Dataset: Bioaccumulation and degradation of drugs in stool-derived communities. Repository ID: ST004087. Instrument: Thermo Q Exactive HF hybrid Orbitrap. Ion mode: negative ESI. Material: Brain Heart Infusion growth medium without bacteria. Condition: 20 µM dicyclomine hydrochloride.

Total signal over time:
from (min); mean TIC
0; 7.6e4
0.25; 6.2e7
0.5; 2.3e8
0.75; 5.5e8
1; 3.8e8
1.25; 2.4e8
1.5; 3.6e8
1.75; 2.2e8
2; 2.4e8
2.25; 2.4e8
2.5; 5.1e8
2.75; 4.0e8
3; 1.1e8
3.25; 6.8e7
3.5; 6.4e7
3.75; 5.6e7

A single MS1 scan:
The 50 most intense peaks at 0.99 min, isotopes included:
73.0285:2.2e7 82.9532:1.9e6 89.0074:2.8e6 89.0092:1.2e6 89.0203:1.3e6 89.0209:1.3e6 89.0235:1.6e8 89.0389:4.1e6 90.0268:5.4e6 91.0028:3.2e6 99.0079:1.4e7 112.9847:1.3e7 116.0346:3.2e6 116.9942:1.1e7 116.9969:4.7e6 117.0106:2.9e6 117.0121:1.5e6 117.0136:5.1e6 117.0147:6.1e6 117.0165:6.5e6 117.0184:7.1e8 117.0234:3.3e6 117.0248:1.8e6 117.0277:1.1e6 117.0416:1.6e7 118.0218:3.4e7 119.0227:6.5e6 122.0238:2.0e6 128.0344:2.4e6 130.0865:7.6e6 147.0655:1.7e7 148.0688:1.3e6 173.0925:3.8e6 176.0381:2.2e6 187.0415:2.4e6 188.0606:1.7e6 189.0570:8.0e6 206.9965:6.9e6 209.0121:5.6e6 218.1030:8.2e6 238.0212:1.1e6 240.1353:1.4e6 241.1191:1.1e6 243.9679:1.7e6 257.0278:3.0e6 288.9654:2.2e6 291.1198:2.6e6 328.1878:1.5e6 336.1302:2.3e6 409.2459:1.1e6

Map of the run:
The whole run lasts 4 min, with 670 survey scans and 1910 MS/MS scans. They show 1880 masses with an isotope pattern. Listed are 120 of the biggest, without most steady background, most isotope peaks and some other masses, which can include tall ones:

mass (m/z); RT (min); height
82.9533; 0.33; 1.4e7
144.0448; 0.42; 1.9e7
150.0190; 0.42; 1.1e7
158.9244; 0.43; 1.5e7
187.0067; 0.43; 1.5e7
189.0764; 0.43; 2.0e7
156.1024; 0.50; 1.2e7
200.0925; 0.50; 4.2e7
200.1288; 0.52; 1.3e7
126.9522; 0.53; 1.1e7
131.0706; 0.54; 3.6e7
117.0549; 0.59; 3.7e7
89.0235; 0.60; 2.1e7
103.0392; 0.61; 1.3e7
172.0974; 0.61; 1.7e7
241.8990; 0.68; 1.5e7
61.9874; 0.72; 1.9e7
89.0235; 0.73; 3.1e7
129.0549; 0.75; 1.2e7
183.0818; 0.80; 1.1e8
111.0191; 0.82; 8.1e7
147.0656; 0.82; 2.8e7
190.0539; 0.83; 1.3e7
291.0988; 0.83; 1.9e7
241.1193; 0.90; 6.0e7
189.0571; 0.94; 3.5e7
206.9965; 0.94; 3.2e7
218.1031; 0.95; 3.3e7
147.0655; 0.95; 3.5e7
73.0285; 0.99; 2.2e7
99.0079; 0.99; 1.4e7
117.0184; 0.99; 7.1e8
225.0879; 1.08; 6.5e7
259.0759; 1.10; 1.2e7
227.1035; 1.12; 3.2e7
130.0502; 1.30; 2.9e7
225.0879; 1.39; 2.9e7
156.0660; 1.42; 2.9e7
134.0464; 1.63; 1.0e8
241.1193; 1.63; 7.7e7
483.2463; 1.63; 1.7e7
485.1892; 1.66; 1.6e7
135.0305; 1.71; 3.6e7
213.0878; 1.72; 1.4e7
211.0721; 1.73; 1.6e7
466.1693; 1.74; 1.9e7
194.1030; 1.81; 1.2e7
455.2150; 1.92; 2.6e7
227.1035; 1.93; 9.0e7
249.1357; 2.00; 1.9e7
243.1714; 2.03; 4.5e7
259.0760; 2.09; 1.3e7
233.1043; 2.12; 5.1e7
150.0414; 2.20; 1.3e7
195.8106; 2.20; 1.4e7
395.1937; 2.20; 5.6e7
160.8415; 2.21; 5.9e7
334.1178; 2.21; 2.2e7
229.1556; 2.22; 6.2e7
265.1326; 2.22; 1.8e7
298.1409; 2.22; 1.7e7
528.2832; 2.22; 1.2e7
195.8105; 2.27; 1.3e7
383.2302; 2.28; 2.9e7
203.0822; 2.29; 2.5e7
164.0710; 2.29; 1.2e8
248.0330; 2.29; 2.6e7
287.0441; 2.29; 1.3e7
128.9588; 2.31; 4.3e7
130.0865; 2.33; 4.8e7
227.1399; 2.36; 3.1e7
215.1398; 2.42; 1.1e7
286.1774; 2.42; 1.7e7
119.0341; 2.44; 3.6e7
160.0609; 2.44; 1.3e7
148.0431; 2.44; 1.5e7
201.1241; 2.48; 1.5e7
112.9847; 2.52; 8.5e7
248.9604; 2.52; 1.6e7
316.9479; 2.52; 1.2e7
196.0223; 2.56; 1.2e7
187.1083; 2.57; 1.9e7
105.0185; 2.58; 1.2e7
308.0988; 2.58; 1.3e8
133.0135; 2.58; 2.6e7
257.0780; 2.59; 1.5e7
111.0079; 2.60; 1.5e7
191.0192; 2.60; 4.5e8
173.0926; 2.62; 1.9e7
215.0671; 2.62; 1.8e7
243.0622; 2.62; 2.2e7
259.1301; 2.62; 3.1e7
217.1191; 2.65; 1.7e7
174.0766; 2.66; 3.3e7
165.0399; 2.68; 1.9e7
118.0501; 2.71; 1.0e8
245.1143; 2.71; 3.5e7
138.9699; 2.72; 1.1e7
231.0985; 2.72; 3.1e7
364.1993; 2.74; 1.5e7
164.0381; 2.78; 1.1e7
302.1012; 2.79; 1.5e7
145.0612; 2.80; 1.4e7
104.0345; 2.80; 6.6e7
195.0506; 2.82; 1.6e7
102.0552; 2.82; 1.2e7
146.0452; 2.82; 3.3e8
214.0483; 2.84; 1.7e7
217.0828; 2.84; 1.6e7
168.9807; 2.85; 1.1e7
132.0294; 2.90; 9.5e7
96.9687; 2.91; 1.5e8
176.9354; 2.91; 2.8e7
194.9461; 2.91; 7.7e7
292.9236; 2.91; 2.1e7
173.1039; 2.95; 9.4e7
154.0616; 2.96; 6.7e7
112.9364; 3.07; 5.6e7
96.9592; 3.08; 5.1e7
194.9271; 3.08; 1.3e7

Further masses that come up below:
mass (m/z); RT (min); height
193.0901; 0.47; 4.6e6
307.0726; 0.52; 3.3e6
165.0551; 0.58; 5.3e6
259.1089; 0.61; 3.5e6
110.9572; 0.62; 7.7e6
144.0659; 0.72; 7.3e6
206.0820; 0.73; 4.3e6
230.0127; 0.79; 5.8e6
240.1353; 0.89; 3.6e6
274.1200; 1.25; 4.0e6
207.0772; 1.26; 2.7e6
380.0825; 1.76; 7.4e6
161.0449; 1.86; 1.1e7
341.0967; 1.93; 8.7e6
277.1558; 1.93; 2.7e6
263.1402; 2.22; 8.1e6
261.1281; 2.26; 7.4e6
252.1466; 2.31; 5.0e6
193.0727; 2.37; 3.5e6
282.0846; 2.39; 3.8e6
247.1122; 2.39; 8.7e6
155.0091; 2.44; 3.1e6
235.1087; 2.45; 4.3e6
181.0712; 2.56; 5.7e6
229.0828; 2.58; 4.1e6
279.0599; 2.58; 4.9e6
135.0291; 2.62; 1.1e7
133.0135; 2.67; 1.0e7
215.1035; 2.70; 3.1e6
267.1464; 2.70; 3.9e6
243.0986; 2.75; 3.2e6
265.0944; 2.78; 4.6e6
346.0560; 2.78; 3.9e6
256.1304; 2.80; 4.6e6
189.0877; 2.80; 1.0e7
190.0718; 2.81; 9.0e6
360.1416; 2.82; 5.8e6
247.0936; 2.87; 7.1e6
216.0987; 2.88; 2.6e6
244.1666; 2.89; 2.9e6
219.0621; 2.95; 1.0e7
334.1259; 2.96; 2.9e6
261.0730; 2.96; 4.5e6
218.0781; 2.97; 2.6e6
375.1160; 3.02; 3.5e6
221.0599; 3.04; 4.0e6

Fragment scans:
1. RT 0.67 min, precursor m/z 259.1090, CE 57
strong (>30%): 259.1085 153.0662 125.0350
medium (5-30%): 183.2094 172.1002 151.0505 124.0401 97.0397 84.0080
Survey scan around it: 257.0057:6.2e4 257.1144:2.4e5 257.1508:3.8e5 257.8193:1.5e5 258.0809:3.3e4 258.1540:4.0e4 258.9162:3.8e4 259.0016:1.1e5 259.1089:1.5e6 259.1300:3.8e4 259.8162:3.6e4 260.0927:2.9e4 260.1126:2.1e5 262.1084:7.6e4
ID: Level 2: cyclo(tyrosyl-prolyl) | C14H16N2O3 | [M-H]- | C1CC2C(O)=NC(Cc3ccc(O)cc3)C(=O)N2C1

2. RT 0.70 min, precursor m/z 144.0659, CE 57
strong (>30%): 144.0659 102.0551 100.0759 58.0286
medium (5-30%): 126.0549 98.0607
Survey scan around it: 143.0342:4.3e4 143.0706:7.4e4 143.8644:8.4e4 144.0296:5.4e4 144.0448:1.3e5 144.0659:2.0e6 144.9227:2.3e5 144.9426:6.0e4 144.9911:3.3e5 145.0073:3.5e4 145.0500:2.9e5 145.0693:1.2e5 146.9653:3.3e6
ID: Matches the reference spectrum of 4-acetamidobutanoate. Formula C6H11NO3, ion [M-H]-, structure CC(O)=NCCCC(=O)O.

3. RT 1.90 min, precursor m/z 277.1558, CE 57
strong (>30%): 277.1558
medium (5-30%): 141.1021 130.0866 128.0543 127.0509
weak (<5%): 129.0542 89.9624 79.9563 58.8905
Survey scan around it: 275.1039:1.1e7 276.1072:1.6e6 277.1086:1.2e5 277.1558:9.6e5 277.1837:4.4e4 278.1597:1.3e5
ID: Tentatively H-Phe-Leu-OH, CC(C)CC(NC(=O)C(N)Cc1ccccc1)C(=O)O or a related isomer (C15H22N2O3, [M-H]-). Likely class: Carboxylic acids and derivatives.
Ranked candidates for C15H22N2O3 [M-H]-: 29% H-Phe-Leu-OH, CC(C)CC(NC(=O)C(N)Cc1ccccc1)C(=O)O | 20% Phenylalanylisoleucine, CCC(C)C(NC(=O)C(N)Cc1ccccc1)C(=O)O | 51% none of these

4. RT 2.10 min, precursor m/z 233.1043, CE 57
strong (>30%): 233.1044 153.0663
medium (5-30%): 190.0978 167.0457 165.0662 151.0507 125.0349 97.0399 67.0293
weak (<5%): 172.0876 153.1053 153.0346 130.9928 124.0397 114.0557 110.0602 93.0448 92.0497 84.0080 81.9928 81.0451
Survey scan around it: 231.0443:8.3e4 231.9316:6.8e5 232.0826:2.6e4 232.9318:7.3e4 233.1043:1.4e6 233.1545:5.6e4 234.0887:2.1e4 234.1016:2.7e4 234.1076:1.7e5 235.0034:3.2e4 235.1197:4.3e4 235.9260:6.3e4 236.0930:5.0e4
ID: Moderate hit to Cyclo(his-pro), O=C1NC(Cc2cnc[nH]2)C(=O)N2CCCC12; C11H14N4O2 as [M-H]-. The formula is firmer than the structure.

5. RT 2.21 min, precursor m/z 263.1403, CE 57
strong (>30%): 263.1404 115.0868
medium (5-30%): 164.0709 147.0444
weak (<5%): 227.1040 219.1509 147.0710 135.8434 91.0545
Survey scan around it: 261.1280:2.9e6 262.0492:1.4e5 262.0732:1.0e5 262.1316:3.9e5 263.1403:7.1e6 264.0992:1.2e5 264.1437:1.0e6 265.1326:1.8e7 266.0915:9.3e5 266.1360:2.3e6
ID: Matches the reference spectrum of Valylphenylalanine. Formula C14H20N2O3, ion [M-H]-, structure CC(C)C(N)C(=O)NC(Cc1ccccc1)C(=O)O.

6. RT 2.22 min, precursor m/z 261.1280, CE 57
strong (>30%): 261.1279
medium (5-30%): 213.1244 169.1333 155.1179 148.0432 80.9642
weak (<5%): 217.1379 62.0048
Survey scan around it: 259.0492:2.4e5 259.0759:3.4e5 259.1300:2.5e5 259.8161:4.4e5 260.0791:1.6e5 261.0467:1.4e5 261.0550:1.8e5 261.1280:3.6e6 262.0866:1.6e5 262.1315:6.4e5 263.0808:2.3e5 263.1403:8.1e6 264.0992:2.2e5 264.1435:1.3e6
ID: Tentatively Leu-met, CSCCC(NC(=O)C(N)CC(C)C)C(=O)O or a related isomer (C11H22N2O3S, [M-H]-).
Ranked candidates for C11H22N2O3S [M-H]-: 18% H-Ile-Met-OH, CCC(C)C(N)C(=O)NC(CCSC)C(=O)O | 18% Leu-met, CSCCC(NC(=O)C(N)CC(C)C)C(=O)O | 64% none of these

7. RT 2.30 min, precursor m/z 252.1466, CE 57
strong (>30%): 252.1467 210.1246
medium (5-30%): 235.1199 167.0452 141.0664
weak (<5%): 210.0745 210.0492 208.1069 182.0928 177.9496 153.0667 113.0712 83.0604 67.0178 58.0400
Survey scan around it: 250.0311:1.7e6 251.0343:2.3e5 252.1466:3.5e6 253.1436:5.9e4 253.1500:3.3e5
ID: Tentatively Verpacamide A, NC(N)=NCCCC1NC(=O)C2CCCN2C1=O or a related isomer (C11H19N5O2, [M-H]-).

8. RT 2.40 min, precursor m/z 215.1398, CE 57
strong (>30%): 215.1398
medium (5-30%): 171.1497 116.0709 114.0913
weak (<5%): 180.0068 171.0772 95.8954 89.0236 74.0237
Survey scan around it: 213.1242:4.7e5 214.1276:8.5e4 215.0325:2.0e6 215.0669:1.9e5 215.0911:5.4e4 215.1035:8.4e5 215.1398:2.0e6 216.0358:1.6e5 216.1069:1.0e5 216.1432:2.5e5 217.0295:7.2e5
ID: Tentatively Valylvaline, CC(C)C(N)C(=O)NC(C(=O)O)C(C)C or a related isomer (C10H20N2O3, [M-H]-). Likely class: Carboxylic acids and derivatives. The spectrum may be mixed.

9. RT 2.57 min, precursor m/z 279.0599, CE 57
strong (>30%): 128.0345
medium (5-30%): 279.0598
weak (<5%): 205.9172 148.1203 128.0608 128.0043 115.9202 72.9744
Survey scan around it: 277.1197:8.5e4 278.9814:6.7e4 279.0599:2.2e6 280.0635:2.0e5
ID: Tentatively PyroGlu-Glu, O=C(O)CCC(NC(=O)C1CCC(=O)N1)C(=O)O or a related isomer (C10H14N2O6, [M+Na-2H]-). This ion alone may not settle the call.

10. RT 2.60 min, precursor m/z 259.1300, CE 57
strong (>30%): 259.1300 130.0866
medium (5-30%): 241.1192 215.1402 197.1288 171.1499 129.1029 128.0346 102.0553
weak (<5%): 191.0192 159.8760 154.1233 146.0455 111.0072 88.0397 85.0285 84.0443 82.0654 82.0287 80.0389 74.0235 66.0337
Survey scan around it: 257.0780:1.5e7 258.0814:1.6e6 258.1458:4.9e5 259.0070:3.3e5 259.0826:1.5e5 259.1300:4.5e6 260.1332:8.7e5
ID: Tentatively Leu-Glu, CC(C)CC(N)C(=O)NC(CCC(=O)O)C(=O)O or a related isomer (C11H20N2O5, [M-H]-).
Ranked candidates for C11H20N2O5 [M-H]-: 10% Leu-Glu, CC(C)CC(N)C(=O)NC(CCC(=O)O)C(=O)O | 7% Isoleucylglutamate, CCC(C)C(N)C(=O)NC(CCC(=O)O)C(=O)O | 83% none of these

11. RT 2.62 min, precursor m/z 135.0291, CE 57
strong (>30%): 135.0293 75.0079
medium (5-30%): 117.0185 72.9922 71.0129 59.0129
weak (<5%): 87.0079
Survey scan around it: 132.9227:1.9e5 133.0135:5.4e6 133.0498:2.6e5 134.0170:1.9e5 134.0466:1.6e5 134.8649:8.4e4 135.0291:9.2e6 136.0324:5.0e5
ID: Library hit: Threonic acid; C4H8O5; [M-H]-; O=C(O)C(O)C(O)CO.

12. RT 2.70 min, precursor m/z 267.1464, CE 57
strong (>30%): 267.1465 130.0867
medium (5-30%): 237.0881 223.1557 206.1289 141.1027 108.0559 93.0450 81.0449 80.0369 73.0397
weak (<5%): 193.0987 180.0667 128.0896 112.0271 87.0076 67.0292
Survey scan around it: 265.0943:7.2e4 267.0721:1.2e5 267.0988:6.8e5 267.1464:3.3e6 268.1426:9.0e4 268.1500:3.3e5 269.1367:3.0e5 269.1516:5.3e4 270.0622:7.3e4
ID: Tentatively Histidinyl-Leucine, CC(C)CC(NC(=O)C(N)Cc1c[nH]cn1)C(=O)O or a related isomer (C12H20N4O3, [M-H]-).
Ranked candidates for C12H20N4O3 [M-H]-: 26% Histidinyl-Leucine, CC(C)CC(NC(=O)C(N)Cc1c[nH]cn1)C(=O)O | 16% Histidinyl-Isoleucine, CCC(C)C(NC(=O)C(N)Cc1c[nH]cn1)C(=O)O | 58% none of these

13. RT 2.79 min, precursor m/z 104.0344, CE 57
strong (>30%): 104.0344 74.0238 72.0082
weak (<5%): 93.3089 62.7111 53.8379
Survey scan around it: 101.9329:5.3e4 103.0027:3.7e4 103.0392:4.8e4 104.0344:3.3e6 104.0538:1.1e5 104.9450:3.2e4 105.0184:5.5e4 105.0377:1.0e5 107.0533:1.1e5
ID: Likely SERINE, NC(CO)C(=O)O (C3H7NO3, [M-H]-). A better scan would help confirm this.
Ranked candidates for C3H7NO3 [M-H]-: 86% SERINE, NC(CO)C(=O)O | 14% none of these

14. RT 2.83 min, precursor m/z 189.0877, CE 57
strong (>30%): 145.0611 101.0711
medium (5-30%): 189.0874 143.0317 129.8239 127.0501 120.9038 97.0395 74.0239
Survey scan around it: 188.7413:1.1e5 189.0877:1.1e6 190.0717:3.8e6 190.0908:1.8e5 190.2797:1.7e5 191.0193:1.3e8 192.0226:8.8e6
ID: Tentatively alanyl-threonine, CC(N)C(=O)NC(C(=O)O)C(C)O or a related isomer (C7H14N2O4, [M-H]-).

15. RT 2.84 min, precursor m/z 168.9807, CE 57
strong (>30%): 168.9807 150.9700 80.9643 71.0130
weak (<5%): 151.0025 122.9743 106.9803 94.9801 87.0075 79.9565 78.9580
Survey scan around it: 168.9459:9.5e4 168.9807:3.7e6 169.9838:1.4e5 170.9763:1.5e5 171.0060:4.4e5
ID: Likely 3-sulfolactic acid, O=C(O)C(O)CS(=O)(=O)O (C3H6O6S, [M-H]-).
Ranked candidates for C3H6O6S [M-H]-: 77% 3-sulfolactic acid, O=C(O)C(O)CS(=O)(=O)O | 23% none of these

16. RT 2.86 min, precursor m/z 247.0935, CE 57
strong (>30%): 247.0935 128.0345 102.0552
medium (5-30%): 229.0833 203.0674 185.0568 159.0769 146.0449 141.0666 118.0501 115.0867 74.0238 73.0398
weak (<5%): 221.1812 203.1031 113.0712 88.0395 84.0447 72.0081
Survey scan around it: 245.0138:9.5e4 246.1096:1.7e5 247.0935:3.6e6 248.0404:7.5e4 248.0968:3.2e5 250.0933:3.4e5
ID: Tentatively Thr-Glu, CC(O)C(N)C(=O)NC(CCC(=O)O)C(=O)O or a related isomer (C9H16N2O6, [M-H]-). Likely class: Carboxylic acids and derivatives.

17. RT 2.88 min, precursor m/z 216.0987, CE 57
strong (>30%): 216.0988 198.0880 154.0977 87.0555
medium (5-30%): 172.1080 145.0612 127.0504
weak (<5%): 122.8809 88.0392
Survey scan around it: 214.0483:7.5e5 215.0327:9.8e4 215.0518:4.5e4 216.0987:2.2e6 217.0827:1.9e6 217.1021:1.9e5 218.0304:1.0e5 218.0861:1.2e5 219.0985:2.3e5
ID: Neutral formula C8H15N3O4 ([M-H]-); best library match Alanyl-l-glutamine, SMILES CC(N)C(=O)NC(CCC(N)=O)C(=O)O.

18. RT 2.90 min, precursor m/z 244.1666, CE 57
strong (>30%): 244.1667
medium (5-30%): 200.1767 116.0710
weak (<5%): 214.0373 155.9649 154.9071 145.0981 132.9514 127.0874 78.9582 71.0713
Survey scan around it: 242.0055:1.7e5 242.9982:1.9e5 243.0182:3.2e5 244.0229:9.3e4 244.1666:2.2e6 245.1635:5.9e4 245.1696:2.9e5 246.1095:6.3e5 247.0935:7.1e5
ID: Tentatively Lysylvaline, CC(C)C(NC(=O)C(N)CCCCN)C(=O)O or a related isomer (C11H23N3O3, [M-H]-).

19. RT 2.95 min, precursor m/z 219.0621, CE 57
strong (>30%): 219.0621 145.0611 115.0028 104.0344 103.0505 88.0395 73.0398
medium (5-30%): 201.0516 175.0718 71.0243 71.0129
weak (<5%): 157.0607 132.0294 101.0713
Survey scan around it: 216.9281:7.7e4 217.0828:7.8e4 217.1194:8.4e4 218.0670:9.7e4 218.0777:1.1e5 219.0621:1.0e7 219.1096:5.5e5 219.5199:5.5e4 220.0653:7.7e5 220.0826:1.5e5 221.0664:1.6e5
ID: Tentatively H-ser-asp-oh, NC(CO)C(=O)NC(CC(=O)O)C(=O)O or a related isomer (C7H12N2O6, [M-H]-). Likely class: Carboxylic acids and derivatives.

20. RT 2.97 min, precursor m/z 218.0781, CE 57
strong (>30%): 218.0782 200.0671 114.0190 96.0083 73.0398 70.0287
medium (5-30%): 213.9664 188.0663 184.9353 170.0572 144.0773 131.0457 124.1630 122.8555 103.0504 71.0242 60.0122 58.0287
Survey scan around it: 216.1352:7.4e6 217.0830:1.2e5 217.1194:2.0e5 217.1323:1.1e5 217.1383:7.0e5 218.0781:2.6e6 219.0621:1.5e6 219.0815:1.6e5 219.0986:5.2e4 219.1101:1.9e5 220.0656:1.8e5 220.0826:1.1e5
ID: Tentatively Ser-Asn, NC(=O)CC(NC(=O)C(N)CO)C(=O)O or a related isomer (C7H13N3O5, [M-H]-). Likely class: Carboxylic acids and derivatives.

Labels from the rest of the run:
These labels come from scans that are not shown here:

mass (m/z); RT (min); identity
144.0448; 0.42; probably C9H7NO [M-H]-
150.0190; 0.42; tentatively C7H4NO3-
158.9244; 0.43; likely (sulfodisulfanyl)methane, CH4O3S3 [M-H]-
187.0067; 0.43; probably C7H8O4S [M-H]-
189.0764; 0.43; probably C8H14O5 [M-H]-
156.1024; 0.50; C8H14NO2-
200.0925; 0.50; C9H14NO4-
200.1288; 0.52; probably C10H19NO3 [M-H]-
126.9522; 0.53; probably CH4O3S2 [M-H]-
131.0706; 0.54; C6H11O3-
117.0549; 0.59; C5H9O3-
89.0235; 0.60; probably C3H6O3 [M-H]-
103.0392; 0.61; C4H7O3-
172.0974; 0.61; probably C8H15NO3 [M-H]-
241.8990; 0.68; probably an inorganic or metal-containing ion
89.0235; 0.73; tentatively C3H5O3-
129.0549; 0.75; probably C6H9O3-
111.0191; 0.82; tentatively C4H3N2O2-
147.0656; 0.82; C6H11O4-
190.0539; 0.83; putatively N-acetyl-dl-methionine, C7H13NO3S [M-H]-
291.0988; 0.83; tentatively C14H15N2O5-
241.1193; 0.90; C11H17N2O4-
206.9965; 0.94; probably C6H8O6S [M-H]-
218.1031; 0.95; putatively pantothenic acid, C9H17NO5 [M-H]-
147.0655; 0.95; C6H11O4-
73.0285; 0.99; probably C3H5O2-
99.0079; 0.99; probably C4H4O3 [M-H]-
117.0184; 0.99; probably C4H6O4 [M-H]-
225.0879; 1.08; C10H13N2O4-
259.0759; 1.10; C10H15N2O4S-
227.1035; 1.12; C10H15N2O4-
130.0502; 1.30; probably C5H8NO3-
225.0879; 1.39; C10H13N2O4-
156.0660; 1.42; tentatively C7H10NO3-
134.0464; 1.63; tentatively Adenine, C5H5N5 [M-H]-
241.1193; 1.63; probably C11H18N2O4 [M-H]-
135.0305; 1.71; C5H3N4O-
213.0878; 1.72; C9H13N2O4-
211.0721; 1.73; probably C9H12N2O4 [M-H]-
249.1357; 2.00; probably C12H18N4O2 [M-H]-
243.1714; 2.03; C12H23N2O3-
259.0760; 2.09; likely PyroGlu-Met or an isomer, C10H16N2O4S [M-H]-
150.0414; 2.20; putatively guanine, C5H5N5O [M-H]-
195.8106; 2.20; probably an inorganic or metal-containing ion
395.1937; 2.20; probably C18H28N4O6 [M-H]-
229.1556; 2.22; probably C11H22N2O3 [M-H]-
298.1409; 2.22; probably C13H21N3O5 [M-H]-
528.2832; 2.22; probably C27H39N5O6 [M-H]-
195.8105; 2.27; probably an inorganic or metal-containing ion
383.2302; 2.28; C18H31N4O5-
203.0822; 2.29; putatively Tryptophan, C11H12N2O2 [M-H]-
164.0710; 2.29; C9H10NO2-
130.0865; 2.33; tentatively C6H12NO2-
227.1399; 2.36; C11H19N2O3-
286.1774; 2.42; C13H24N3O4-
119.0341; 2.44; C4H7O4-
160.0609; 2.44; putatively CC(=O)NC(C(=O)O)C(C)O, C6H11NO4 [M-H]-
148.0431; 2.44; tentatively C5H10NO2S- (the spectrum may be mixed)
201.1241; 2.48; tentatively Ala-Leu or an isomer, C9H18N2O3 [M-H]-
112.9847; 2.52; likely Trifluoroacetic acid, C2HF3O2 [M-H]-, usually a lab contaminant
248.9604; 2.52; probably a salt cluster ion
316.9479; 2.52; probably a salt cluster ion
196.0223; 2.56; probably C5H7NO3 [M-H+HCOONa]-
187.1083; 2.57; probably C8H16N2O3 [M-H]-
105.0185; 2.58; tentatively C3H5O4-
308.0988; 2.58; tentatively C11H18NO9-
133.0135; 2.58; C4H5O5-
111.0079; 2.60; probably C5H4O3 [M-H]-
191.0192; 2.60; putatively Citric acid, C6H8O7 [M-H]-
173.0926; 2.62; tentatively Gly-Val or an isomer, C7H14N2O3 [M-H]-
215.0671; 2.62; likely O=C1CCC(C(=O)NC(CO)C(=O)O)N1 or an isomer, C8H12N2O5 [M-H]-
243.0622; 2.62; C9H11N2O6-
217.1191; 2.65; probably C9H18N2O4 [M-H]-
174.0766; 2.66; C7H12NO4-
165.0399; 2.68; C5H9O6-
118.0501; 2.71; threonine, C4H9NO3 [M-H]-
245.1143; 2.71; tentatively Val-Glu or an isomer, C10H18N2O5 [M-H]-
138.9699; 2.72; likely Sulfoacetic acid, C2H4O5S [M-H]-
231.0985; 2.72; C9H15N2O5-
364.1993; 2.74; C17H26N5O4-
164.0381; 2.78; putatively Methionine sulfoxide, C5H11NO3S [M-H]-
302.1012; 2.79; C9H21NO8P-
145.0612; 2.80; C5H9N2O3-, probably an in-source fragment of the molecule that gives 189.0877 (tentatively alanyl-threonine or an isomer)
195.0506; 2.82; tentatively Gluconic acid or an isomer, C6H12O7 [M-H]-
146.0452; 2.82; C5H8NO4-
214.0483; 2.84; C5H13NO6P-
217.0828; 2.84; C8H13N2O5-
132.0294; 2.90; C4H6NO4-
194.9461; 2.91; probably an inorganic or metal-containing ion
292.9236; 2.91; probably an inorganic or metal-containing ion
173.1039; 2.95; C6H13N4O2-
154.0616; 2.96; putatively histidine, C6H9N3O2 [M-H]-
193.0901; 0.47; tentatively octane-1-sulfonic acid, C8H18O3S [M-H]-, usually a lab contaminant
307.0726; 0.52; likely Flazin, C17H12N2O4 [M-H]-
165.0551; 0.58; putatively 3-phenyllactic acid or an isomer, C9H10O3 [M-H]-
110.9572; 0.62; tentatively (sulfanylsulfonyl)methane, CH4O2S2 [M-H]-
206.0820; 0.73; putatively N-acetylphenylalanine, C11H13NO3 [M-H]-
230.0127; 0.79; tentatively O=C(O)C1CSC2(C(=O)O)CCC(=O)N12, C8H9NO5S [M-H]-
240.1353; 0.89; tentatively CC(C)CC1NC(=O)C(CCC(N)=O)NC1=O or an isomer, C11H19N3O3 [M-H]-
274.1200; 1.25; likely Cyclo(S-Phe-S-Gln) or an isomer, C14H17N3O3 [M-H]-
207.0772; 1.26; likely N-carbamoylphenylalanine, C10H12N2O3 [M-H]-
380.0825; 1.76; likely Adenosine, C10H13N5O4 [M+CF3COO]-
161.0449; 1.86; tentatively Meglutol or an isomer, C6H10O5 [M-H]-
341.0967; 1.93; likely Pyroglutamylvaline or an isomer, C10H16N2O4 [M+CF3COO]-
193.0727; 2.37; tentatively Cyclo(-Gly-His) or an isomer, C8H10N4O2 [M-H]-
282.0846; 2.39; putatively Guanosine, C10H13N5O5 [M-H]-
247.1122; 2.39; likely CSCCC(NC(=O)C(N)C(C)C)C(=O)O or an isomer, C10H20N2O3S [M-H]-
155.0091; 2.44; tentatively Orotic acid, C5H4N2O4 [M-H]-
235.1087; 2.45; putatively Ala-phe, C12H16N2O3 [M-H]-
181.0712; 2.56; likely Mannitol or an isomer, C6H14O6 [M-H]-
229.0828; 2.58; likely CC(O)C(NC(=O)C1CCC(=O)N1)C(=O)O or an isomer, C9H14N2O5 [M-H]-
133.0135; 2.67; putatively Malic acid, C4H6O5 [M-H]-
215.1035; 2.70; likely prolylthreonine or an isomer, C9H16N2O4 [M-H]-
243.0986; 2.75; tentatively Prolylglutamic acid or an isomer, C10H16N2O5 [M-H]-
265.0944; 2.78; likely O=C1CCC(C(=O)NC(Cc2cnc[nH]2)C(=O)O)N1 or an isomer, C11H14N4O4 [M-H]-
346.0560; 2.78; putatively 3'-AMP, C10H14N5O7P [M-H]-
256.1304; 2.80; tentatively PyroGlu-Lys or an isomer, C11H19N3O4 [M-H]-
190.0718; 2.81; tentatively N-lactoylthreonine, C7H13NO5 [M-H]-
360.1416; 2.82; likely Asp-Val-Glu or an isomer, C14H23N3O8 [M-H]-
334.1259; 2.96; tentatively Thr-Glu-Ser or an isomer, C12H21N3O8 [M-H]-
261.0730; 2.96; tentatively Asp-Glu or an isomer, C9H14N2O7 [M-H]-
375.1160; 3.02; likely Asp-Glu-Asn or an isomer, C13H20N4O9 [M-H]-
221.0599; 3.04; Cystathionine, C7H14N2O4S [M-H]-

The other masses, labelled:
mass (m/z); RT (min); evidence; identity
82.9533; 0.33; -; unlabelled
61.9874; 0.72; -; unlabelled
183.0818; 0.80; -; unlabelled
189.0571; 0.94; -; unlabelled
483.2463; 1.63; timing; probably [2M-H]- of the molecule that gives 241.1193 (C11H18N2O4)
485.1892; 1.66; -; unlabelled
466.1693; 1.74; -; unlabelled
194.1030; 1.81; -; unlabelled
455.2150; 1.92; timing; probably [2M-H]- of the molecule that gives 341.0967 (likely Pyroglutamylvaline or an isomer)
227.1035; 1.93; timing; probably [M-H]- of the molecule that gives 341.0967 (likely Pyroglutamylvaline or an isomer)
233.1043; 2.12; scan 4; tentatively Cyclo(his-pro) or an isomer, C11H14N4O2 [M-H]-
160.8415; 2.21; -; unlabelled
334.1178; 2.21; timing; probably [M+Cl]- of the molecule that gives 298.1409 (C13H21N3O5)
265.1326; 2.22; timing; probably [M+Cl]- of the molecule that gives 229.1556 (C11H22N2O3)
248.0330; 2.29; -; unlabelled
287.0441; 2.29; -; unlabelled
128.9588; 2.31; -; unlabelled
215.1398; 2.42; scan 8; tentatively Valylvaline or an isomer, C10H20N2O3 [M-H]- (the spectrum may be mixed)
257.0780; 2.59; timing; probably [M-H]- of the molecule that gives 279.0599 (tentatively PyroGlu-Glu or an isomer)
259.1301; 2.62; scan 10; tentatively Leu-Glu or an isomer, C11H20N2O5 [M-H]-
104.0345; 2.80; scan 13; likely SERINE, C3H7NO3 [M-H]-
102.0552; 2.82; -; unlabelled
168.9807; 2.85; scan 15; likely 3-sulfolactic acid, C3H6O6S [M-H]-
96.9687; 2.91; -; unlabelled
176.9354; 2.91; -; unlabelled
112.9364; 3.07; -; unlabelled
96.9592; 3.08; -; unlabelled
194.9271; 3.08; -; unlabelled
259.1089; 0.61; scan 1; putatively cyclo(tyrosyl-prolyl), C14H16N2O3 [M-H]-
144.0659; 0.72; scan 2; putatively 4-acetamidobutanoate, C6H11NO3 [M-H]-
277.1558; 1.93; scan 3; tentatively H-Phe-Leu-OH or an isomer, C15H22N2O3 [M-H]-
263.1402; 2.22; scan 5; putatively Valylphenylalanine, C14H20N2O3 [M-H]-
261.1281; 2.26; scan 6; tentatively Leu-met or an isomer, C11H22N2O3S [M-H]-
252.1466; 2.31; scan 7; tentatively Verpacamide A or an isomer, C11H19N5O2 [M-H]-
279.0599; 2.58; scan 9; tentatively PyroGlu-Glu or an isomer, C10H14N2O6 [M+Na-2H]-
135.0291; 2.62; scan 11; putatively Threonic acid, C4H8O5 [M-H]-
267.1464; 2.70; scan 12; tentatively Histidinyl-Leucine or an isomer, C12H20N4O3 [M-H]-
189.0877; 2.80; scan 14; tentatively alanyl-threonine or an isomer, C7H14N2O4 [M-H]-
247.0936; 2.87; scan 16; tentatively Thr-Glu or an isomer, C9H16N2O6 [M-H]-
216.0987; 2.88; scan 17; putatively Alanyl-l-glutamine, C8H15N3O4 [M-H]-
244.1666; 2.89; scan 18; tentatively Lysylvaline or an isomer, C11H23N3O3 [M-H]-
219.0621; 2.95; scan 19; tentatively H-ser-asp-oh or an isomer, C7H12N2O6 [M-H]-
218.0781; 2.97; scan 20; tentatively Ser-Asn or an isomer, C7H13N3O5 [M-H]-

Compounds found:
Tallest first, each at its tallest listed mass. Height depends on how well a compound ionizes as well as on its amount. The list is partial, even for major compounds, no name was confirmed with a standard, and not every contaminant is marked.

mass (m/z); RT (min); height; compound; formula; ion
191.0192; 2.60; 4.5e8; putatively Citric acid; C6H8O7; [M-H]-
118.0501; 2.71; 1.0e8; threonine; C4H9NO3; [M-H]-
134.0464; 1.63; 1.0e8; tentatively Adenine; C5H5N5; [M-H]-
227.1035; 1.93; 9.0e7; likely Pyroglutamylvaline or an isomer; C10H16N2O4; probably [M-H]-
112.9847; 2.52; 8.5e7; likely Trifluoroacetic acid, usually a lab contaminant; C2HF3O2; [M-H]-
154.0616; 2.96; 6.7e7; putatively histidine; C6H9N3O2; [M-H]-
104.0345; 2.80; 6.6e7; likely SERINE; C3H7NO3; [M-H]-
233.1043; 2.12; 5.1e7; tentatively Cyclo(his-pro) or an isomer; C11H14N4O2; [M-H]-
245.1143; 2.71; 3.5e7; tentatively Val-Glu or an isomer; C10H18N2O5; [M-H]-
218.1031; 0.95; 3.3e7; putatively pantothenic acid; C9H17NO5; [M-H]-
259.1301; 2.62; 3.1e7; tentatively Leu-Glu or an isomer; C11H20N2O5; [M-H]-
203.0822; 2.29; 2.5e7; putatively Tryptophan; C11H12N2O2; [M-H]-
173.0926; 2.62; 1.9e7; tentatively Gly-Val or an isomer; C7H14N2O3; [M-H]-
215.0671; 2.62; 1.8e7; likely O=C1CCC(C(=O)NC(CO)C(=O)O)N1 or an isomer; C8H12N2O5; [M-H]-
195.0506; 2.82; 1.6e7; tentatively Gluconic acid or an isomer; C6H12O7; [M-H]-
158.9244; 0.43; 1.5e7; likely (sulfodisulfanyl)methane; CH4O3S3; [M-H]-
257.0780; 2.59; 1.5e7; tentatively PyroGlu-Glu or an isomer; C10H14N2O6; probably [M-H]-
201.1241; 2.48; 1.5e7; tentatively Ala-Leu or an isomer; C9H18N2O3; [M-H]-
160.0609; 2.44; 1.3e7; putatively CC(=O)NC(C(=O)O)C(C)O; C6H11NO4; [M-H]-
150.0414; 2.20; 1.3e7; putatively guanine; C5H5N5O; [M-H]-
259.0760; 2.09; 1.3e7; likely PyroGlu-Met or an isomer; C10H16N2O4S; [M-H]-
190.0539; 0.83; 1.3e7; putatively N-acetyl-dl-methionine; C7H13NO3S; [M-H]-
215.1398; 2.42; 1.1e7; tentatively Valylvaline or an isomer (the spectrum may be mixed); C10H20N2O3; [M-H]-
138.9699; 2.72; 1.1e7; likely Sulfoacetic acid; C2H4O5S; [M-H]-
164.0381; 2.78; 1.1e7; putatively Methionine sulfoxide; C5H11NO3S; [M-H]-
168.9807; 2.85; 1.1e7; likely 3-sulfolactic acid; C3H6O6S; [M-H]-
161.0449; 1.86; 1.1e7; tentatively Meglutol or an isomer; C6H10O5; [M-H]-
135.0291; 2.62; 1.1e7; putatively Threonic acid; C4H8O5; [M-H]-
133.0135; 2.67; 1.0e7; putatively Malic acid; C4H6O5; [M-H]-
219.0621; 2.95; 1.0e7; tentatively H-ser-asp-oh or an isomer; C7H12N2O6; [M-H]-
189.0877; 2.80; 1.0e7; tentatively alanyl-threonine or an isomer; C7H14N2O4; [M-H]-
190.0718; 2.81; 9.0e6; tentatively N-lactoylthreonine; C7H13NO5; [M-H]-
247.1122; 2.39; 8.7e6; likely CSCCC(NC(=O)C(N)C(C)C)C(=O)O or an isomer; C10H20N2O3S; [M-H]-
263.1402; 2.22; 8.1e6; putatively Valylphenylalanine; C14H20N2O3; [M-H]-
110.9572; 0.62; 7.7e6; tentatively (sulfanylsulfonyl)methane; CH4O2S2; [M-H]-
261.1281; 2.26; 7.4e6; tentatively Leu-met or an isomer; C11H22N2O3S; [M-H]-
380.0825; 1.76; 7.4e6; likely Adenosine; C10H13N5O4; [M+CF3COO]-
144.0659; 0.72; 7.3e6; putatively 4-acetamidobutanoate; C6H11NO3; [M-H]-
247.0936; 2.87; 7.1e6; tentatively Thr-Glu or an isomer; C9H16N2O6; [M-H]-
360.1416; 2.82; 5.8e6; likely Asp-Val-Glu or an isomer; C14H23N3O8; [M-H]-
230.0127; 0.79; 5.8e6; tentatively O=C(O)C1CSC2(C(=O)O)CCC(=O)N12; C8H9NO5S; [M-H]-
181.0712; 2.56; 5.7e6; likely Mannitol or an isomer; C6H14O6; [M-H]-
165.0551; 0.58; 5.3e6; putatively 3-phenyllactic acid or an isomer; C9H10O3; [M-H]-
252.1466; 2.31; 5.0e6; tentatively Verpacamide A or an isomer; C11H19N5O2; [M-H]-
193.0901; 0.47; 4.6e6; tentatively octane-1-sulfonic acid, usually a lab contaminant; C8H18O3S; [M-H]-
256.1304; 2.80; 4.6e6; tentatively PyroGlu-Lys or an isomer; C11H19N3O4; [M-H]-
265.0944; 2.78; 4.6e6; likely O=C1CCC(C(=O)NC(Cc2cnc[nH]2)C(=O)O)N1 or an isomer; C11H14N4O4; [M-H]-
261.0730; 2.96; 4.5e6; tentatively Asp-Glu or an isomer; C9H14N2O7; [M-H]-
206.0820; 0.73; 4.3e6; putatively N-acetylphenylalanine; C11H13NO3; [M-H]-
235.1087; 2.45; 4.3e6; putatively Ala-phe; C12H16N2O3; [M-H]-
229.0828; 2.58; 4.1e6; likely CC(O)C(NC(=O)C1CCC(=O)N1)C(=O)O or an isomer; C9H14N2O5; [M-H]-
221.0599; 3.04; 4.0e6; Cystathionine; C7H14N2O4S; [M-H]-
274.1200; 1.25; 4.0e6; likely Cyclo(S-Phe-S-Gln) or an isomer; C14H17N3O3; [M-H]-
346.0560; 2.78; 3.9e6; putatively 3'-AMP; C10H14N5O7P; [M-H]-
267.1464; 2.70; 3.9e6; tentatively Histidinyl-Leucine or an isomer; C12H20N4O3; [M-H]-
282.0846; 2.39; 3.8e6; putatively Guanosine; C10H13N5O5; [M-H]-
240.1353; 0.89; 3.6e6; tentatively CC(C)CC1NC(=O)C(CCC(N)=O)NC1=O or an isomer; C11H19N3O3; [M-H]-
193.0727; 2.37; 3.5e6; tentatively Cyclo(-Gly-His) or an isomer; C8H10N4O2; [M-H]-
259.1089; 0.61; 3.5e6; putatively cyclo(tyrosyl-prolyl); C14H16N2O3; [M-H]-
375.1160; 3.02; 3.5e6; likely Asp-Glu-Asn or an isomer; C13H20N4O9; [M-H]-
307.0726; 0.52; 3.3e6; likely Flazin; C17H12N2O4; [M-H]-
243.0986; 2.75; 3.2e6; tentatively Prolylglutamic acid or an isomer; C10H16N2O5; [M-H]-
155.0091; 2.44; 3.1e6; tentatively Orotic acid; C5H4N2O4; [M-H]-
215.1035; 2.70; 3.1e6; likely prolylthreonine or an isomer; C9H16N2O4; [M-H]-
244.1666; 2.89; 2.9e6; tentatively Lysylvaline or an isomer; C11H23N3O3; [M-H]-
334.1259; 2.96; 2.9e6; tentatively Thr-Glu-Ser or an isomer; C12H21N3O8; [M-H]-
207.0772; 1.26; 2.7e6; likely N-carbamoylphenylalanine; C10H12N2O3; [M-H]-
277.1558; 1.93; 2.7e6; tentatively H-Phe-Leu-OH or an isomer; C15H22N2O3; [M-H]-
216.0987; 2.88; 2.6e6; putatively Alanyl-l-glutamine; C8H15N3O4; [M-H]-
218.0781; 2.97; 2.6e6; tentatively Ser-Asn or an isomer; C7H13N3O5; [M-H]-